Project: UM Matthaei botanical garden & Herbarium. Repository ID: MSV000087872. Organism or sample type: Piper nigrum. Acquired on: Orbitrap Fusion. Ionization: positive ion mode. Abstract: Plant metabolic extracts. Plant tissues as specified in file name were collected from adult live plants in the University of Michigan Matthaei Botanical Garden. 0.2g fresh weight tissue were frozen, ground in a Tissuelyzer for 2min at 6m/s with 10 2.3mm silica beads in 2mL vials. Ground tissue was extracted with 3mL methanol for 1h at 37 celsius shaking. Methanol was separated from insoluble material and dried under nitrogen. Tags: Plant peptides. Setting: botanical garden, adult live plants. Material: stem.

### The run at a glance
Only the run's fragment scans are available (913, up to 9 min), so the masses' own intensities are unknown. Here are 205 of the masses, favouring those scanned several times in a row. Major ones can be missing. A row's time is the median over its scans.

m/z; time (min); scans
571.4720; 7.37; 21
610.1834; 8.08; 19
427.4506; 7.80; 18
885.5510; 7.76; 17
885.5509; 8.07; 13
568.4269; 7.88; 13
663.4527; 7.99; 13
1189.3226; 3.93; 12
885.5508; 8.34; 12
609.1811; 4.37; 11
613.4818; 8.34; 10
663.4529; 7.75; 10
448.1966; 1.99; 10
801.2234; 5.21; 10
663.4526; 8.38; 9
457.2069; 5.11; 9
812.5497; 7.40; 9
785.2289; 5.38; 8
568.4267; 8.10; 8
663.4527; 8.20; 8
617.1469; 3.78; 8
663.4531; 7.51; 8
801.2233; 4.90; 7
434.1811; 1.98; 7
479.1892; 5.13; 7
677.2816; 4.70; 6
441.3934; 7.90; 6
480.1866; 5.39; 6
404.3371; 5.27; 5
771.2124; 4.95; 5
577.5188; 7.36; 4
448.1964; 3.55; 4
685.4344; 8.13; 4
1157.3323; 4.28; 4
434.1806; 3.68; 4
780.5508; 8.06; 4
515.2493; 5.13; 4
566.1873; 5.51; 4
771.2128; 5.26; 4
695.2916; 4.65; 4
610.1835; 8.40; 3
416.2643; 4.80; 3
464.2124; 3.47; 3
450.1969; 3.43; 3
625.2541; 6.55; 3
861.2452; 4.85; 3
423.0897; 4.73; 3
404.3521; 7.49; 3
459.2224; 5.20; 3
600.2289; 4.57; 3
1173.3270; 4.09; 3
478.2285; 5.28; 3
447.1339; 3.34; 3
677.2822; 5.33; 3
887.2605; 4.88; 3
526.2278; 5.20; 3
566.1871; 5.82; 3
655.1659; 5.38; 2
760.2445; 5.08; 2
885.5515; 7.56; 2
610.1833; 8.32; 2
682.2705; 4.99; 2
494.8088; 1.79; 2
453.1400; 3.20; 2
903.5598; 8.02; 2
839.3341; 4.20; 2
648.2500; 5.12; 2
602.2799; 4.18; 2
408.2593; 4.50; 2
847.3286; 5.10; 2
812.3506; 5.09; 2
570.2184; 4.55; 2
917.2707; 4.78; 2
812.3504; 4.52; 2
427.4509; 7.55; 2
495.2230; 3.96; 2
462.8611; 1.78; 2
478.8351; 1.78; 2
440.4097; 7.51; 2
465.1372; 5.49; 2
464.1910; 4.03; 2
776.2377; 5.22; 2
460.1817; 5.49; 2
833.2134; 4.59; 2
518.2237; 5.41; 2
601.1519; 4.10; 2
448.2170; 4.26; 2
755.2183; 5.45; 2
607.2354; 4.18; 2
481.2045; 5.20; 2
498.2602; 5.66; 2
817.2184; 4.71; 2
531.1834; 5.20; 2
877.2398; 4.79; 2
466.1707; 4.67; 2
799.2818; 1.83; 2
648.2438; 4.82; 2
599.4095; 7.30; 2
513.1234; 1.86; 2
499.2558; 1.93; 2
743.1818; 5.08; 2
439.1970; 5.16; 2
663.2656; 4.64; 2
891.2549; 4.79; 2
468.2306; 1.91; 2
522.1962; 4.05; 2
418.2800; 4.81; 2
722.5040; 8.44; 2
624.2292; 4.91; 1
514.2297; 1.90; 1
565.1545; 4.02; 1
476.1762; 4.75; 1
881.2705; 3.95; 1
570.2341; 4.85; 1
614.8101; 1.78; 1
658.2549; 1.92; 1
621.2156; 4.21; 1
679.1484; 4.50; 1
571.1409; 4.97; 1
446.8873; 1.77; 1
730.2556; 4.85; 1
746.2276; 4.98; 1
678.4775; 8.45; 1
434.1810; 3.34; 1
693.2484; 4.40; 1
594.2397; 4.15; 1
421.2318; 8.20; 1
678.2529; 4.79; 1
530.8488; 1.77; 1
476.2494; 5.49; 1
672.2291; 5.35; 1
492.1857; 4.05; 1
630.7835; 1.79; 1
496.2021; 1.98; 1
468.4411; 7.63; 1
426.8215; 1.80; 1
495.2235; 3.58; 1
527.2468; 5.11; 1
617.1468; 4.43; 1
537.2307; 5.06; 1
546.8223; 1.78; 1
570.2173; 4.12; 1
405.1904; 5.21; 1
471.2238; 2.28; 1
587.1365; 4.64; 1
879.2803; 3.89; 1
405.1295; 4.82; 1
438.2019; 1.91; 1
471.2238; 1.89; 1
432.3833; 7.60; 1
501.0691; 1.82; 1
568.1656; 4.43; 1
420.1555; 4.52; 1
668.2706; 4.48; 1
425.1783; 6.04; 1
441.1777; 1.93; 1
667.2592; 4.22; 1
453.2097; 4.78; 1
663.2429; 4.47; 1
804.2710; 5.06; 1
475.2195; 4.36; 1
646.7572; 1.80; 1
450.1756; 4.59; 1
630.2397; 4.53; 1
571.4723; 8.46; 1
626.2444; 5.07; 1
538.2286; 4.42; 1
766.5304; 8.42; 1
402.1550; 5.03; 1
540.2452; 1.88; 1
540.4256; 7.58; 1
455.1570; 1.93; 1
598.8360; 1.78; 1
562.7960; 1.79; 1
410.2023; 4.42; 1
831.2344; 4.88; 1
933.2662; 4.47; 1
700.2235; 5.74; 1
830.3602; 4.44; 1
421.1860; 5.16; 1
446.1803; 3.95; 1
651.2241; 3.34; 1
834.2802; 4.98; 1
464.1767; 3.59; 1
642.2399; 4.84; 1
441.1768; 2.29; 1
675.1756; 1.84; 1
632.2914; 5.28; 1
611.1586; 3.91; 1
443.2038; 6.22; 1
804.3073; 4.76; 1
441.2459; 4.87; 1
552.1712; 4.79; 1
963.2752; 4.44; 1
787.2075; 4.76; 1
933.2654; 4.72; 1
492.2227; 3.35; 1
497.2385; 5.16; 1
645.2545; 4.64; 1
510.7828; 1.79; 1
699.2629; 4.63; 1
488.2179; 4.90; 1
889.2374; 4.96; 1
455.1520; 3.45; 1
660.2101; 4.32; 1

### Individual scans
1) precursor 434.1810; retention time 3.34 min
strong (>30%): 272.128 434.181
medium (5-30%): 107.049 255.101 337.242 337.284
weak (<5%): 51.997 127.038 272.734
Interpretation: [M+H]+ of C22H27NO8; a weak lead is OCC1OC(Oc2ccc(CC3NCCc4cc(O)c(O)cc43)cc2)C(O)C(O)C1O or something close to it. Class: Isoquinolines and derivatives.
Ranked candidates for C22H27NO8 [M+H]+: OCC1OC(Oc2ccc(CC3NCCc4cc(O)c(O)cc43)cc2)C(O)C(O)C1O (0.30) | not listed (0.70)
Assigned peaks: 107.049 = C7H7O+ | 255.101 = C16H15O3+ | 272.128 = C16H18NO3+ | 434.181 = precursor

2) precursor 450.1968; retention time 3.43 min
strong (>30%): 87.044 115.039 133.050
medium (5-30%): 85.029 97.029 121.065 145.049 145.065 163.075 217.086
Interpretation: [M+NH4]+ of C19H28O11: osmanthuside H, OCC1(O)COC(OCC2OC(OCCc3ccc(O)cc3)C(O)C(O)C2O)C1O, or an isomer much like it. Class: Phenols.
Assigned peaks: 85.029 = C4H5O2+ | 87.044 = C4H7O2+ | 97.029 = C5H5O2+ | 115.039 = C5H7O3+ | 121.065 = C8H9O+ | 133.050 = C5H9O4+ | 145.049 = C6H9O4+ | 145.065 = C10H9O+ | 163.075 = C10H11O2+ | 217.086 = C13H13O3+

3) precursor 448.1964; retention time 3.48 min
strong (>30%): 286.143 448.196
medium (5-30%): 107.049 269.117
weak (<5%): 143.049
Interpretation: [M+H]+ of C23H29NO8; a weak lead is COc1cc2c(cc1O)C(Cc1ccc(OC3OC(CO)C(O)C(O)C3O)cc1)NCC2 or something close to it. Class: Isoquinolines and derivatives.
Assigned peaks: 107.049 = C7H7O+ | 143.049 = C10H7O+ | 269.117 = C17H17O3+ | 286.143 = C17H20NO3+ | 448.196 = precursor

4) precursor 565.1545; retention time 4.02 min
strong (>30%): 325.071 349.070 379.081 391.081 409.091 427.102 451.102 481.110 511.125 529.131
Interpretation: C26H28O14, seen as [M+H]+. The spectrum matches Isoschaftoside, O=c1cc(-c2ccc(O)cc2)oc2c(C3OC(CO)C(O)C(O)C3O)c(O)c(C3OCC(O)C(O)C3O)c(O)c12 (MSI level 2). The isomer Schaftoside (O=c1cc(-c2ccc(O)cc2)oc2c(C3OCC(O)C(O)C3O)c(O)c(C3OC(CO)C(O)C(O)C3O)c(O)c12) fits about as well. Class: Phenylpropanoids and polyketides / Flavonoids.
Assigned peaks: 325.071 = C18H13O6+ | 427.102 = C22H19O9+ | 451.102 = C24H19O9+ | 511.125 = C26H23O11+ loss of 3 H2O

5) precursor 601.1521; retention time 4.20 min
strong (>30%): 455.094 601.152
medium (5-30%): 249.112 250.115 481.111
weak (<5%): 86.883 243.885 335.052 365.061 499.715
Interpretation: [M+Na]+ of C27H30O14; a weak lead is Vitexin-2''-O-rhamnoside, CC1OC(OC2C(c3c(O)cc(O)c4c(=O)cc(-c5ccc(O)cc5)oc34)OC(CO)C(O)C2O)C(O)C(O)C1O or something close to it. Class: Flavonoids.
Assigned peaks: 249.112 = C14H17O4+ | 335.052 = C17H12NaO6+ | 455.094 = C21H20NaO10+ | 601.152 = precursor

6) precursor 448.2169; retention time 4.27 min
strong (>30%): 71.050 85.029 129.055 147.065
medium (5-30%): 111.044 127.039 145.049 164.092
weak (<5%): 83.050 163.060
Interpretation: [M+NH4]+ of C20H30O10; a weak lead is CC1OC(OC2C(O)C(CO)OC(OCCc3ccccc3)C2O)C(O)C(O)C1O or something close to it. Class: Organooxygen compounds.
Assigned peaks: 71.050 = C4H7O+ | 83.050 = C5H7O+ | 85.029 = C4H5O2+ | 111.044 = C6H7O2+ | 127.039 = C6H7O3+ | 129.055 = C6H9O3+ | 145.049 = C6H9O4+ | 147.065 = C6H11O4+ | 163.060 = C6H11O5+ | 164.092 = C6H14NO4+

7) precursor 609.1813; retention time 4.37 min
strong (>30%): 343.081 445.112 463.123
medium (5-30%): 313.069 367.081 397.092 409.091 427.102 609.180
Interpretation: [M+H]+ of C28H32O15; a weak lead is COc1cc(-c2cc(=O)c3c(O)c(C4OC(CO)C(O)C(O)C4OC4OC(C)C(O)C(O)C4O)c(O)cc3o2)ccc1O or something close to it.
Assigned peaks: 343.081 = C18H15O7+ | 367.081 = C20H15O7+ | 397.092 = C21H17O8+ | 427.102 = C22H19O9+ | 445.112 = C22H21O10+ | 463.123 = C22H23O11+ | 609.180 = precursor

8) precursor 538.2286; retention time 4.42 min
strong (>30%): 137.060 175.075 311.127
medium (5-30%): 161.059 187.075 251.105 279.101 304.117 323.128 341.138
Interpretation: [M+NH4]+ of C26H32O11. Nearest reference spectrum Dehydrodiconiferyl alcohol 4-O-beta-D-glucopyranoside, COc1cc(C2Oc3c(OC)cc(C=CCO)cc3C2CO)ccc1OC1OC(CO)C(O)C(O)C1O; the fit is partial, so an isomer is as likely. (Phenylpropanoids and polyketides > 2-arylbenzofuran flavonoids).
Assigned peaks: 137.060 = C8H9O2+ | 161.059 = C10H9O2+ | 175.075 = C11H11O2+ | 187.075 = C12H11O2+ | 279.101 = C18H15O3+ | 311.127 = C19H19O4+ | 341.138 = C20H21O5+

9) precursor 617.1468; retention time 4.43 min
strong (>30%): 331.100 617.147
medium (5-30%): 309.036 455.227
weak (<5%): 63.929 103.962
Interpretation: [M+Na]+ of C27H30O15; probably kaempferol-3-O-rutinoside, CC1OC(OCC2OC(Oc3c(-c4ccc(O)cc4)oc4cc(O)cc(O)c4c3=O)C(O)C(O)C2O)C(O)C(O)C1O or a near isomer. Class: Flavonoids.
Assigned peaks: 309.036 = C15H10NaO6+ | 331.100 = C12H20NaO9+ | 617.147 = precursor

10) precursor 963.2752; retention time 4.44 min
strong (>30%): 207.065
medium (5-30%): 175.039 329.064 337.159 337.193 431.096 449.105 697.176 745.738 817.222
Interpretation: [M+H]+ of C44H50O24; a weak lead is 4'-O-beta-glucosyl-7-O-(6-O-sinapoylglucosyl)isovitexin, COc1cc(C=CC(=O)OCC2OC(Oc3cc4oc(-c5ccc(OC6OC(CO)C(O)C(O)C6O)cc5)cc(=O)c4c(O)c3C3OC(CO)C(O)C(O)C3O)C(O)C(O)C2O)cc(OC)c1O or something close to it. Class: Flavonoids.
Ranked candidates for C44H50O24 [M+H]+: 4'-O-beta-glucosyl-7-O-(6-O-sinapoylglucosyl)isovitexin, COc1cc(C=CC(=O)OCC2OC(Oc3cc4oc(-c5ccc(OC6OC(CO)C(O)C(O)C6O)cc5)cc(=O)c4c(O)c3C3OC(CO)C(O)C(O)C3O)C(O)C(O)C2O)cc(OC)c1O (0.34) | COc1cc(C=CC(=O)OCC2OC(Oc3c(-c4ccc(O)c(O)c4)oc4cc(OC5OC(C)C(O)C(O)C5O)cc(O)c4c3=O)C(OC3OC(C)C(O)C(O)C3O)C(O)C2O)cc(OC)c1O (0.04) | not listed (0.62)
Assigned peaks: 175.039 = C10H7O3+ | 207.065 = C11H11O4+ | 337.159 = C25H21O+ | 431.096 = C21H19O10+ | 697.176 = C34H33O16+ | 817.222 = C38H41O20+

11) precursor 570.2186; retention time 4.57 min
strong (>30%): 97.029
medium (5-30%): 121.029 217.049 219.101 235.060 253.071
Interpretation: [M+NH4]+ of C26H32O13; a weak lead is O=C(OCC1(O)COC(OC2C(Oc3ccc(CCO)cc3)OC(CO)C(O)C2O)C1O)c1ccc(O)cc1 or something close to it.
Assigned peaks: 97.029 = C5H5O2+ | 121.029 = C7H5O2+ | 217.049 = C12H9O4+ | 219.101 = C13H15O3+ | 235.060 = C12H11O5+ | 253.071 = C12H13O6+

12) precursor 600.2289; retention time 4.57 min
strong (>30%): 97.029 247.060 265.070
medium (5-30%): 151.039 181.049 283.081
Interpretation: [M+NH4]+ of C27H34O14; a weak lead is COc1cc(C(=O)OCC2(O)COC(OC3C(OCCc4ccc(O)cc4)OC(CO)C(O)C3O)C2O)ccc1O or something close to it. Class: Tannins.
Ranked candidates for C27H34O14 [M+NH4]+: COc1cc(C(=O)OCC2(O)COC(OC3C(OCCc4ccc(O)cc4)OC(CO)C(O)C3O)C2O)ccc1O (0.34) | COc1cc(C(=O)OCC2(O)COC(OCC3OC(OCCc4ccc(O)cc4)C(O)C(O)C3O)C2O)ccc1O (in silico) (0.06) | not listed (0.60)
Assigned peaks: 97.029 = C5H5O2+ | 151.039 = C8H7O3+ | 181.049 = C9H9O4+ | 247.060 = C13H11O5+ | 265.070 = C13H13O6+ | 283.081 = C13H15O7+

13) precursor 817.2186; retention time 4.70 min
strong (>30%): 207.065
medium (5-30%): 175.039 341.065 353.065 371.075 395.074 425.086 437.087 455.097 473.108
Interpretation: [M+H]+ of C38H40O20; a weak lead is COc1cc(C=CC(=O)OC2C(c3c(O)c(C4OC(CO)C(O)C(O)C4O)c4oc(-c5ccc(O)c(O)c5)cc(=O)c4c3O)OC(CO)C(O)C2O)cc(OC)c1O or something close to it. Class: Flavonoids.
Ranked candidates for C38H40O20 [M+H]+: COc1cc(C=CC(=O)OC2C(c3c(O)c(C4OC(CO)C(O)C(O)C4O)c4oc(-c5ccc(O)c(O)c5)cc(=O)c4c3O)OC(CO)C(O)C2O)cc(OC)c1O (0.35) | COc1cc(C=CC(=O)OC2C(c3c(O)c(C4OC(CO)C(O)C(O)C4O)c(O)c4c(=O)cc(-c5ccc(O)c(O)c5)oc34)OC(CO)C(O)C2O)cc(OC)c1O (0.23) | not listed (0.42)
Assigned peaks: 175.039 = C10H7O3+ | 207.065 = C11H11O4+ | 341.065 = C18H13O7+ | 353.065 = C19H13O7+ | 371.075 = C19H15O8+ | 425.086 = C22H17O9+ | 437.087 = C23H17O9+ | 455.097 = C23H19O10+ | 473.108 = C23H21O11+

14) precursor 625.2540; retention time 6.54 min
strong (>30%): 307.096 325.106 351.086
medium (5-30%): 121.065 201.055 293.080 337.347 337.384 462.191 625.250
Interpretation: [M+H]+ of C36H36N2O8: Grossamide or its isomer, COc1cc(C2Oc3c(OC)cc(C=CC(=O)NCCc4ccc(O)cc4)cc3C2C(=O)NCCc2ccc(O)cc2)ccc1O, or an isomer much like it.
Ranked candidates for C36H36N2O8 [M+H]+: Grossamide or its isomer, COc1cc(C2Oc3c(OC)cc(C=CC(=O)NCCc4ccc(O)cc4)cc3C2C(=O)NCCc2ccc(O)cc2)ccc1O (0.49) | COc1cc(C=C(Oc2ccc(C=CC(=O)NCCc3ccc(O)cc3)cc2OC)C(=O)NCCc2ccc(O)cc2)ccc1O (0.03) | not listed (0.48)
Assigned peaks: 121.065 = C8H9O+ | 201.055 = C12H9O3+ | 293.080 = C18H13O4+ | 307.096 = C19H15O4+ | 325.106 = C19H17O5+ | 351.086 = C20H15O6+ | 462.191 = C27H28NO6+ | 625.250 = precursor

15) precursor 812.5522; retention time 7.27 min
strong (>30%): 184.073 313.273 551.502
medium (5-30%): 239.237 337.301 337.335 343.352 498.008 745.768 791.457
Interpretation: [M+NH4]+ of SQDG 16:0_16:0, C41H78O12S (rule-based lipid annotation).
Assigned peaks: 239.237 = C16H31O+ | 313.273 = C19H37O3+ | 551.502 = C35H67O4+

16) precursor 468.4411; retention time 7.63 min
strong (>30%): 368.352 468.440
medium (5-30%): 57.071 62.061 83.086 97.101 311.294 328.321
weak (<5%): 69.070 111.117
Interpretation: [M+H]+ of C29H57NO3; a weak lead is CCCCCCCCCCCCCCCCCC(=O)OCCN1C(C)(C)CC(O)CC1(C)C or something close to it. Class: Fatty Acyls.
Assigned peaks: 57.071 = C4H9+ | 62.061 = C2H8NO+ | 69.070 = C5H9+ | 83.086 = C6H11+ | 97.101 = C7H13+ | 111.117 = C8H15+ | 311.294 = C20H39O2+ | 328.321 = C20H42NO2+ | 368.352 = C23H46NO2+ | 468.440 = precursor

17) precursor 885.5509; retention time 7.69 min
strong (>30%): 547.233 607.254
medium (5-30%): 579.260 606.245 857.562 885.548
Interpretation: [M+H]+ of C55H72N4O6; a weak lead is Pheophytin-b, C=Cc1c(C)c2cc3nc(c4c5[nH]c(cc6nc(cc1[nH]2)C(C=O)=C6CC)c(C)c5C(=O)C4C(=O)OC)C(CCC(=O)OCC=C(C)CCCC(C)CCCC(C)CCCC(C)C)C3C or something close to it. Class: Tetrapyrroles and derivatives.
Assigned peaks: 547.233 = C33H31N4O4+ | 579.260 = C34H35N4O5+ | 606.245 = C35H34N4O6+• | 607.254 = C35H35N4O6+ | 857.562 = C54H73N4O5+ loss of CO | 885.548 = precursor

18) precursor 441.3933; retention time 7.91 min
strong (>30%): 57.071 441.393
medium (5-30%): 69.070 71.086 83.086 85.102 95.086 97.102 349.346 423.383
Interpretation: A weak lead: MG 24:1, C27H52O4, [M+H]+.
Assigned peaks: 57.071 = C4H9+ | 69.070 = C5H9+ | 71.086 = C5H11+ | 83.086 = C6H11+ | 85.102 = C6H13+ | 95.086 = C7H11+ | 97.102 = C7H13+ | 349.346 = C24H45O+ loss of C3H8O3 | 423.383 = C27H51O3+ loss of H2O | 441.393 = precursor

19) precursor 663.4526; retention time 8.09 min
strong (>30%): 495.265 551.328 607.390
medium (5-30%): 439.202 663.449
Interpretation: [M+H]+, C42H63O4P, CC(C)(C)c1ccc(OP(=O)(Oc2ccc(C(C)(C)C)cc2C(C)(C)C)Oc2ccc(C(C)(C)C)cc2C(C)(C)C)c(C(C)(C)C)c1, Tris(2,4-di-tert-butylphenyl)phosphate [level 2]. (Organic acids and derivatives / Organic phosphoric acids and derivatives).
Assigned peaks: 439.202 = C26H32O4P+ | 495.265 = C30H40O4P+ | 551.328 = C34H48O4P+ | 607.390 = C38H56O4P+ loss of C4H8 | 663.449 = precursor

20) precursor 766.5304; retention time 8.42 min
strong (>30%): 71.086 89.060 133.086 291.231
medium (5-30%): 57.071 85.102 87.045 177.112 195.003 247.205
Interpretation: [M+NH4]+ of C39H72O13; a weak lead is CCCCCCCCCc1ccc(OCCOCCOCCOCCOCCOCCOCCOCCOCCOCCOCCOCCO)cc1 or something close to it. Class: Phenol ethers.
Ranked candidates for C39H72O13 [M+NH4]+: CCCCCCCCCc1ccc(OCCOCCOCCOCCOCCOCCOCCOCCOCCOCCOCCOCCO)cc1 (0.34) | CCCCCCC(C)(C)c1ccc(OCCOCCOCCOCCOCCOCCOCCOCCOCCOCCOCCOCCO)cc1 (0.10) | CCC(C)CCC(CC)c1ccc(OCCOCCOCCOCCOCCOCCOCCOCCOCCOCCOCCOCCO)cc1 (0.06) | CCCCC(CCCC)c1ccc(OCCOCCOCCOCCOCCOCCOCCOCCOCCOCCOCCOCCO)cc1 (0.03) | not listed (0.47)
Assigned peaks: 57.071 = C4H9+ | 71.086 = C5H11+ | 85.102 = C6H13+ | 87.045 = C4H7O2+ | 89.060 = C4H9O2+ | 133.086 = C6H13O3+ | 177.112 = C8H17O4+ | 247.205 = C17H27O+ | 291.231 = C19H31O2+

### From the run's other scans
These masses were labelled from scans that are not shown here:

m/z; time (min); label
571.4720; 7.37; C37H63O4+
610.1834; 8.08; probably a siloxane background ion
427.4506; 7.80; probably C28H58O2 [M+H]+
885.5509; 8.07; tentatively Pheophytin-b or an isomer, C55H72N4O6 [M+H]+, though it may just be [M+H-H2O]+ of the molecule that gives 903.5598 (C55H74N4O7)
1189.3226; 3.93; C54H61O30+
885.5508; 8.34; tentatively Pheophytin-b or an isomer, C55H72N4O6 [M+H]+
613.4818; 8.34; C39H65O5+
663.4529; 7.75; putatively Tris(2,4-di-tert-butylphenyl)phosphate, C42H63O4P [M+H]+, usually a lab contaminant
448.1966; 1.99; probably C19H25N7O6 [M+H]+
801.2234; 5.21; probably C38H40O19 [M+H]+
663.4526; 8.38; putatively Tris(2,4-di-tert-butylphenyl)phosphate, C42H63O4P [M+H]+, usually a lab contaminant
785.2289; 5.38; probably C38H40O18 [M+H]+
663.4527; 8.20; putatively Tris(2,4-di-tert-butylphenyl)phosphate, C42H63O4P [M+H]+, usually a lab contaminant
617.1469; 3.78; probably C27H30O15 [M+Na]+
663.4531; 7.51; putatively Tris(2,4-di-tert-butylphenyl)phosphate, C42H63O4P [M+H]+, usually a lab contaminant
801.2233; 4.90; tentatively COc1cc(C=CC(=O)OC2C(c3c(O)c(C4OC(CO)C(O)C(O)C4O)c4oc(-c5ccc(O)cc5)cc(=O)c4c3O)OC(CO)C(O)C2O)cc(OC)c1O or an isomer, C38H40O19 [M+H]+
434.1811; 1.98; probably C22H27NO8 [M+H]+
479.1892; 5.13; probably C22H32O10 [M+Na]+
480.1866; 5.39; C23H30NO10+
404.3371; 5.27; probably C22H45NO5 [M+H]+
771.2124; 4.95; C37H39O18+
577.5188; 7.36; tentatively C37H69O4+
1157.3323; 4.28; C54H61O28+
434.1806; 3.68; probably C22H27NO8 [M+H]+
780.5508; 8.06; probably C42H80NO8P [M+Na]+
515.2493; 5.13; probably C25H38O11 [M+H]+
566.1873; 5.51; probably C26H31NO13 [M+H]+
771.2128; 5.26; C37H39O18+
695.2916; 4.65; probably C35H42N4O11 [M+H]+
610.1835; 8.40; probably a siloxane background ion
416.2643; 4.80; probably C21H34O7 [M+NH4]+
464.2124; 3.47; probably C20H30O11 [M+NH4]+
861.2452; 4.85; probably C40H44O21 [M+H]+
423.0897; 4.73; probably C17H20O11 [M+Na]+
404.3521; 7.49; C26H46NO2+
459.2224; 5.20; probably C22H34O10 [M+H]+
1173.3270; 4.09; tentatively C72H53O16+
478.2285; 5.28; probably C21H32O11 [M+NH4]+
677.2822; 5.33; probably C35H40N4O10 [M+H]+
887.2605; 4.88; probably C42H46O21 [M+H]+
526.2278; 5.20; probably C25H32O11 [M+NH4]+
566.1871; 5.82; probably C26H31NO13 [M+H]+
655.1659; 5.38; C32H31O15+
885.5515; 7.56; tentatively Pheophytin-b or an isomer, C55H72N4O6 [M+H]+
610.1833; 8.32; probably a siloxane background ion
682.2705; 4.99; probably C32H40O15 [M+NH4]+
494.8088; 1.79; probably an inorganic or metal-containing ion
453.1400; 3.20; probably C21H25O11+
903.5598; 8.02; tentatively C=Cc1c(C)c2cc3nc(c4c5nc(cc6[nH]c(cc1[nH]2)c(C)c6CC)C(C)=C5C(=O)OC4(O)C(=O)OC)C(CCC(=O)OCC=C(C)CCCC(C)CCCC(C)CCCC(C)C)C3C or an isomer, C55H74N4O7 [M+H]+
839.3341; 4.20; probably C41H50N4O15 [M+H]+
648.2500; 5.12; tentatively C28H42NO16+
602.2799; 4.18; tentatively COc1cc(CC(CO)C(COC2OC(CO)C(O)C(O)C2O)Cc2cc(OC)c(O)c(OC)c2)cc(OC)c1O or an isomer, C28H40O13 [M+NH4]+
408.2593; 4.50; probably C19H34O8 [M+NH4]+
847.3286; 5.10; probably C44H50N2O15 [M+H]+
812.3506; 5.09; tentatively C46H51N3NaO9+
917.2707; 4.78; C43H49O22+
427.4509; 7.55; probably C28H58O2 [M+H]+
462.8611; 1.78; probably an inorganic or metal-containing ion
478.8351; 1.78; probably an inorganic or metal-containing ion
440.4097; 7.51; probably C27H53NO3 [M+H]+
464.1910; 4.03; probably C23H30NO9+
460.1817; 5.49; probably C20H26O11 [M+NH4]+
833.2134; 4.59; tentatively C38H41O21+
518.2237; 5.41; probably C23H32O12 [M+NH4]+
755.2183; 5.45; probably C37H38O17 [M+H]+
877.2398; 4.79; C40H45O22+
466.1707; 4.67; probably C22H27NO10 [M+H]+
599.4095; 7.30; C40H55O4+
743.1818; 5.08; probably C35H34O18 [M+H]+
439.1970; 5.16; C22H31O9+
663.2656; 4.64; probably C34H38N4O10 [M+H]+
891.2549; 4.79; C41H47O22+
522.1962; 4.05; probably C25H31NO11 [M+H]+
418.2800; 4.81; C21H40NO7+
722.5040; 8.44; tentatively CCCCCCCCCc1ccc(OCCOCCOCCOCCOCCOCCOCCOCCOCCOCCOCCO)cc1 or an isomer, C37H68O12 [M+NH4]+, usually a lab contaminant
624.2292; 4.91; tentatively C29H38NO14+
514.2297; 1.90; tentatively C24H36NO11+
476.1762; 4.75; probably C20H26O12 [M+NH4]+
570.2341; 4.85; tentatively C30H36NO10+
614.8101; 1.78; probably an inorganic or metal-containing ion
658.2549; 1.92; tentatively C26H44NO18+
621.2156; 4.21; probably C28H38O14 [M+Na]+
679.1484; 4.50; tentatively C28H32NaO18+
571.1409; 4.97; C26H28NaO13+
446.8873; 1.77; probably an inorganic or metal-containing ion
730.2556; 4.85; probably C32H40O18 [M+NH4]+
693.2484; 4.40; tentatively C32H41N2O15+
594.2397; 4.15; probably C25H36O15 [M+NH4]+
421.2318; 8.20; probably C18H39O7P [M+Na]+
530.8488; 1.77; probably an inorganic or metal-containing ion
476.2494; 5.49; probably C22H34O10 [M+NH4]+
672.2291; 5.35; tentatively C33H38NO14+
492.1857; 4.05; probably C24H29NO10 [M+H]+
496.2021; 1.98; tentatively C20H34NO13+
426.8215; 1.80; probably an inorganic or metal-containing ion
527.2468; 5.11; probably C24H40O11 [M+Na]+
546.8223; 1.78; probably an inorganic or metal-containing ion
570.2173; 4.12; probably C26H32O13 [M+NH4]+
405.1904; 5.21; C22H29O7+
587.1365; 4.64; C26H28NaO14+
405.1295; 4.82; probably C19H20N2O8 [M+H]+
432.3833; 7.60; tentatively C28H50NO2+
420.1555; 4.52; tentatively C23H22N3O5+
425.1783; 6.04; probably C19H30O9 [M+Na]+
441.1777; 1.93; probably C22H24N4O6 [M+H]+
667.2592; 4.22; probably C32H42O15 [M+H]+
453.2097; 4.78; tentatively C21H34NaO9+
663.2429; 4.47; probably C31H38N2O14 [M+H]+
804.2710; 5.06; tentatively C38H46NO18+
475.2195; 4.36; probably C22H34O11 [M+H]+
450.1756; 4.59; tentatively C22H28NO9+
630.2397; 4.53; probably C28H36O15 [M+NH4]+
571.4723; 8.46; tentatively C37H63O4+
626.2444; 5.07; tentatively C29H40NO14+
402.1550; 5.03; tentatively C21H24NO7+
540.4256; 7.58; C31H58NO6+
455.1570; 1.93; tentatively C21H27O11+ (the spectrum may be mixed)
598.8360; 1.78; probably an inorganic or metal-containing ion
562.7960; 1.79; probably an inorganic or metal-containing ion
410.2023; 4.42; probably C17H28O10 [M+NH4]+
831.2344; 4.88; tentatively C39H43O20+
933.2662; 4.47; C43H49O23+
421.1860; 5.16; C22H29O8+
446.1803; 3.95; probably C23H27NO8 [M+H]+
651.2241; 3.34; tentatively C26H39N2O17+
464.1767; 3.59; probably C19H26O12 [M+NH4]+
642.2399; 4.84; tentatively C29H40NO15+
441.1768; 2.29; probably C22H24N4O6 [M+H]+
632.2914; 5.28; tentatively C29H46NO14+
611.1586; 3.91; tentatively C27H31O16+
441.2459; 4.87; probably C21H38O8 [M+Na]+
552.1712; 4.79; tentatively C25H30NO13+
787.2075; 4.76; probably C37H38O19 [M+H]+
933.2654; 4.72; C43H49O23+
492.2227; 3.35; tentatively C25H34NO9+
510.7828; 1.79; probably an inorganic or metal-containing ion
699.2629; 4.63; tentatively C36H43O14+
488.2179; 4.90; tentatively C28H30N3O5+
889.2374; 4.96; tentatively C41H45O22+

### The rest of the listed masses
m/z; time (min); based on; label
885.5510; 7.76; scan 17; tentatively Pheophytin-b or an isomer, C55H72N4O6 [M+H]+
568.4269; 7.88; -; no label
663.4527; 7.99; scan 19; putatively Tris(2,4-di-tert-butylphenyl)phosphate, C42H63O4P [M+H]+, usually a lab contaminant
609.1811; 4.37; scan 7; tentatively COc1cc(-c2cc(=O)c3c(O)c(C4OC(CO)C(O)C(O)C4OC4OC(C)C(O)C(O)C4O)c(O)cc3o2)ccc1O or an isomer, C28H32O15 [M+H]+
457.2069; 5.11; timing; probably [M+H]+ of the molecule that gives 479.1892 (C22H32O10)
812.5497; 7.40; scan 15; SQDG 16:0_16:0, C41H78O12S [M+NH4]+
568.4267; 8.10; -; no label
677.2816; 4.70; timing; probably [M+H-H2O]+ of the molecule that gives 695.2916 (C35H42N4O11)
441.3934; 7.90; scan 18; tentatively MG 24:1, C27H52O4 [M+H]+
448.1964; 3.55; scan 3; tentatively COc1cc2c(cc1O)C(Cc1ccc(OC3OC(CO)C(O)C(O)C3O)cc1)NCC2 or an isomer, C23H29NO8 [M+H]+
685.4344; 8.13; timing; probably [M+Na]+ of the molecule that gives 663.4527 (putatively Tris(2,4-di-tert-butylphenyl)phosphate), usually a lab contaminant
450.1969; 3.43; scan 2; osmanthuside H or an isomer, C19H28O11 [M+NH4]+
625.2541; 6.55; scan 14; Grossamide or its isomer, C36H36N2O8 [M+H]+
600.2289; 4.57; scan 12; tentatively COc1cc(C(=O)OCC2(O)COC(OC3C(OCCc4ccc(O)cc4)OC(CO)C(O)C3O)C2O)ccc1O or an isomer, C27H34O14 [M+NH4]+
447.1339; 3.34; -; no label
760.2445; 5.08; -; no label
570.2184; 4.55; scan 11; tentatively O=C(OCC1(O)COC(OC2C(Oc3ccc(CCO)cc3)OC(CO)C(O)C2O)C1O)c1ccc(O)cc1 or an isomer, C26H32O13 [M+NH4]+
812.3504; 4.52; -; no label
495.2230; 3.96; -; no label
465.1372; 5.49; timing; probably [M+Na]+ of the molecule that gives 460.1817 (C20H26O11)
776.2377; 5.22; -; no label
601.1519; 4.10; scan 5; tentatively Vitexin-2''-O-rhamnoside or an isomer, C27H30O14 [M+Na]+
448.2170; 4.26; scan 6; tentatively CC1OC(OC2C(O)C(CO)OC(OCCc3ccccc3)C2O)C(O)C(O)C1O or an isomer, C20H30O10 [M+NH4]+
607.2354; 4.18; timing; probably [M+Na]+ of the molecule that gives 602.2799 (C28H40O13)
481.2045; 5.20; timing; probably [M+Na]+ of the molecule that gives 459.2224 (C22H34O10)
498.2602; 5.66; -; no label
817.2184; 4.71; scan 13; tentatively COc1cc(C=CC(=O)OC2C(c3c(O)c(C4OC(CO)C(O)C(O)C4O)c4oc(-c5ccc(O)c(O)c5)cc(=O)c4c3O)OC(CO)C(O)C2O)cc(OC)c1O or an isomer, C38H40O20 [M+H]+
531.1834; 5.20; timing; probably [M+Na]+ of the molecule that gives 526.2278 (C25H32O11)
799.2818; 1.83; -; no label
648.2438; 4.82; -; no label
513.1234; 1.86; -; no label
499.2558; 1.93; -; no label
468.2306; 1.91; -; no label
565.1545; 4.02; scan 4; putatively Isoschaftoside or an isomer, C26H28O14 [M+H]+
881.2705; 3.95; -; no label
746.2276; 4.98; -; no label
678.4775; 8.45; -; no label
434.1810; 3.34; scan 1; tentatively OCC1OC(Oc2ccc(CC3NCCc4cc(O)c(O)cc43)cc2)C(O)C(O)C1O or an isomer, C22H27NO8 [M+H]+
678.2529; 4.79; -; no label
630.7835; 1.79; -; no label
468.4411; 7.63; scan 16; tentatively CCCCCCCCCCCCCCCCCC(=O)OCCN1C(C)(C)CC(O)CC1(C)C or an isomer, C29H57NO3 [M+H]+, usually a lab contaminant
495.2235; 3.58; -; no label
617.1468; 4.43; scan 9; likely kaempferol-3-O-rutinoside or an isomer, C27H30O15 [M+Na]+
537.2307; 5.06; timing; probably [M+Na]+ of the molecule that gives 515.2493 (C25H38O11)
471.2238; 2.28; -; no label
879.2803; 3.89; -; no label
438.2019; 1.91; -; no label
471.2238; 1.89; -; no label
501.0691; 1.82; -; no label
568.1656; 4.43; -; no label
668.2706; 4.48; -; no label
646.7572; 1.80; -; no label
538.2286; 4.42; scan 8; tentatively Dehydrodiconiferyl alcohol 4-O-beta-D-glucopyranoside or an isomer, C26H32O11 [M+NH4]+
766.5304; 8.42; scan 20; tentatively CCCCCCCCCc1ccc(OCCOCCOCCOCCOCCOCCOCCOCCOCCOCCOCCOCCO)cc1 or an isomer, C39H72O13 [M+NH4]+, usually a lab contaminant
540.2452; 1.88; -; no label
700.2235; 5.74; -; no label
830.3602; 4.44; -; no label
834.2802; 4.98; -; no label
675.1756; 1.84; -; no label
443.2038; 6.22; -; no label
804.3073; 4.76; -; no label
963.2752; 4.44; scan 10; tentatively 4'-O-beta-glucosyl-7-O-(6-O-sinapoylglucosyl)isovitexin or an isomer, C44H50O24 [M+H]+
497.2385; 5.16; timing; probably [M+H-H2O]+ of the molecule that gives 515.2493 (C25H38O11)
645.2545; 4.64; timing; probably [M+H-H2O]+ of the molecule that gives 663.2656 (C34H38N4O10)
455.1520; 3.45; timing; probably [M+Na]+ of the molecule that gives 450.1969 (osmanthuside H or an isomer)
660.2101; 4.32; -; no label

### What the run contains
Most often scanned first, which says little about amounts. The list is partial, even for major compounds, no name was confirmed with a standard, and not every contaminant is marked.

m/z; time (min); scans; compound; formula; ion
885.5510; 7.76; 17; tentatively Pheophytin-b or an isomer; C55H72N4O6; [M+H]+
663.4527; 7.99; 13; putatively Tris(2,4-di-tert-butylphenyl)phosphate, usually a lab contaminant; C42H63O4P; [M+H]+
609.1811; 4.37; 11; tentatively COc1cc(-c2cc(=O)c3c(O)c(C4OC(CO)C(O)C(O)C4OC4OC(C)C(O)C(O)C4O)c(O)cc3o2)ccc1O or an isomer; C28H32O15; [M+H]+
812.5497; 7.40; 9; SQDG 16:0_16:0; C41H78O12S; [M+NH4]+
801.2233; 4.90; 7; tentatively COc1cc(C=CC(=O)OC2C(c3c(O)c(C4OC(CO)C(O)C(O)C4O)c4oc(-c5ccc(O)cc5)cc(=O)c4c3O)OC(CO)C(O)C2O)cc(OC)c1O or an isomer; C38H40O19; [M+H]+
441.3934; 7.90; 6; tentatively MG 24:1; C27H52O4; [M+H]+
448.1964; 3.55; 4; tentatively COc1cc2c(cc1O)C(Cc1ccc(OC3OC(CO)C(O)C(O)C3O)cc1)NCC2 or an isomer; C23H29NO8; [M+H]+
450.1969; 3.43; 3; osmanthuside H or an isomer; C19H28O11; [M+NH4]+
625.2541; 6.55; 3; Grossamide or its isomer; C36H36N2O8; [M+H]+
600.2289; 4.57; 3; tentatively COc1cc(C(=O)OCC2(O)COC(OC3C(OCCc4ccc(O)cc4)OC(CO)C(O)C3O)C2O)ccc1O or an isomer; C27H34O14; [M+NH4]+
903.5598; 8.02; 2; tentatively C=Cc1c(C)c2cc3nc(c4c5nc(cc6[nH]c(cc1[nH]2)c(C)c6CC)C(C)=C5C(=O)OC4(O)C(=O)OC)C(CCC(=O)OCC=C(C)CCCC(C)CCCC(C)CCCC(C)C)C3C or an isomer; C55H74N4O7; [M+H]+
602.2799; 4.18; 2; tentatively COc1cc(CC(CO)C(COC2OC(CO)C(O)C(O)C2O)Cc2cc(OC)c(O)c(OC)c2)cc(OC)c1O or an isomer; C28H40O13; [M+NH4]+
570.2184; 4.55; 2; tentatively O=C(OCC1(O)COC(OC2C(Oc3ccc(CCO)cc3)OC(CO)C(O)C2O)C1O)c1ccc(O)cc1 or an isomer; C26H32O13; [M+NH4]+
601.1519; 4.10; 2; tentatively Vitexin-2''-O-rhamnoside or an isomer; C27H30O14; [M+Na]+
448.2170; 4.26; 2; tentatively CC1OC(OC2C(O)C(CO)OC(OCCc3ccccc3)C2O)C(O)C(O)C1O or an isomer; C20H30O10; [M+NH4]+
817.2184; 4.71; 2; tentatively COc1cc(C=CC(=O)OC2C(c3c(O)c(C4OC(CO)C(O)C(O)C4O)c4oc(-c5ccc(O)c(O)c5)cc(=O)c4c3O)OC(CO)C(O)C2O)cc(OC)c1O or an isomer; C38H40O20; [M+H]+
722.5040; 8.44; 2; tentatively CCCCCCCCCc1ccc(OCCOCCOCCOCCOCCOCCOCCOCCOCCOCCOCCO)cc1 or an isomer, usually a lab contaminant; C37H68O12; [M+NH4]+
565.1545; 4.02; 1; putatively Isoschaftoside or an isomer; C26H28O14; [M+H]+
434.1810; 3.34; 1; tentatively OCC1OC(Oc2ccc(CC3NCCc4cc(O)c(O)cc43)cc2)C(O)C(O)C1O or an isomer; C22H27NO8; [M+H]+
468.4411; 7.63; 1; tentatively CCCCCCCCCCCCCCCCCC(=O)OCCN1C(C)(C)CC(O)CC1(C)C or an isomer, usually a lab contaminant; C29H57NO3; [M+H]+
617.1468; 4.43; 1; likely kaempferol-3-O-rutinoside or an isomer; C27H30O15; [M+Na]+
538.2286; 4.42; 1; tentatively Dehydrodiconiferyl alcohol 4-O-beta-D-glucopyranoside or an isomer; C26H32O11; [M+NH4]+
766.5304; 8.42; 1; tentatively CCCCCCCCCc1ccc(OCCOCCOCCOCCOCCOCCOCCOCCOCCOCCOCCOCCO)cc1 or an isomer, usually a lab contaminant; C39H72O13; [M+NH4]+
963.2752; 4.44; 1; tentatively 4'-O-beta-glucosyl-7-O-(6-O-sinapoylglucosyl)isovitexin or an isomer; C44H50O24; [M+H]+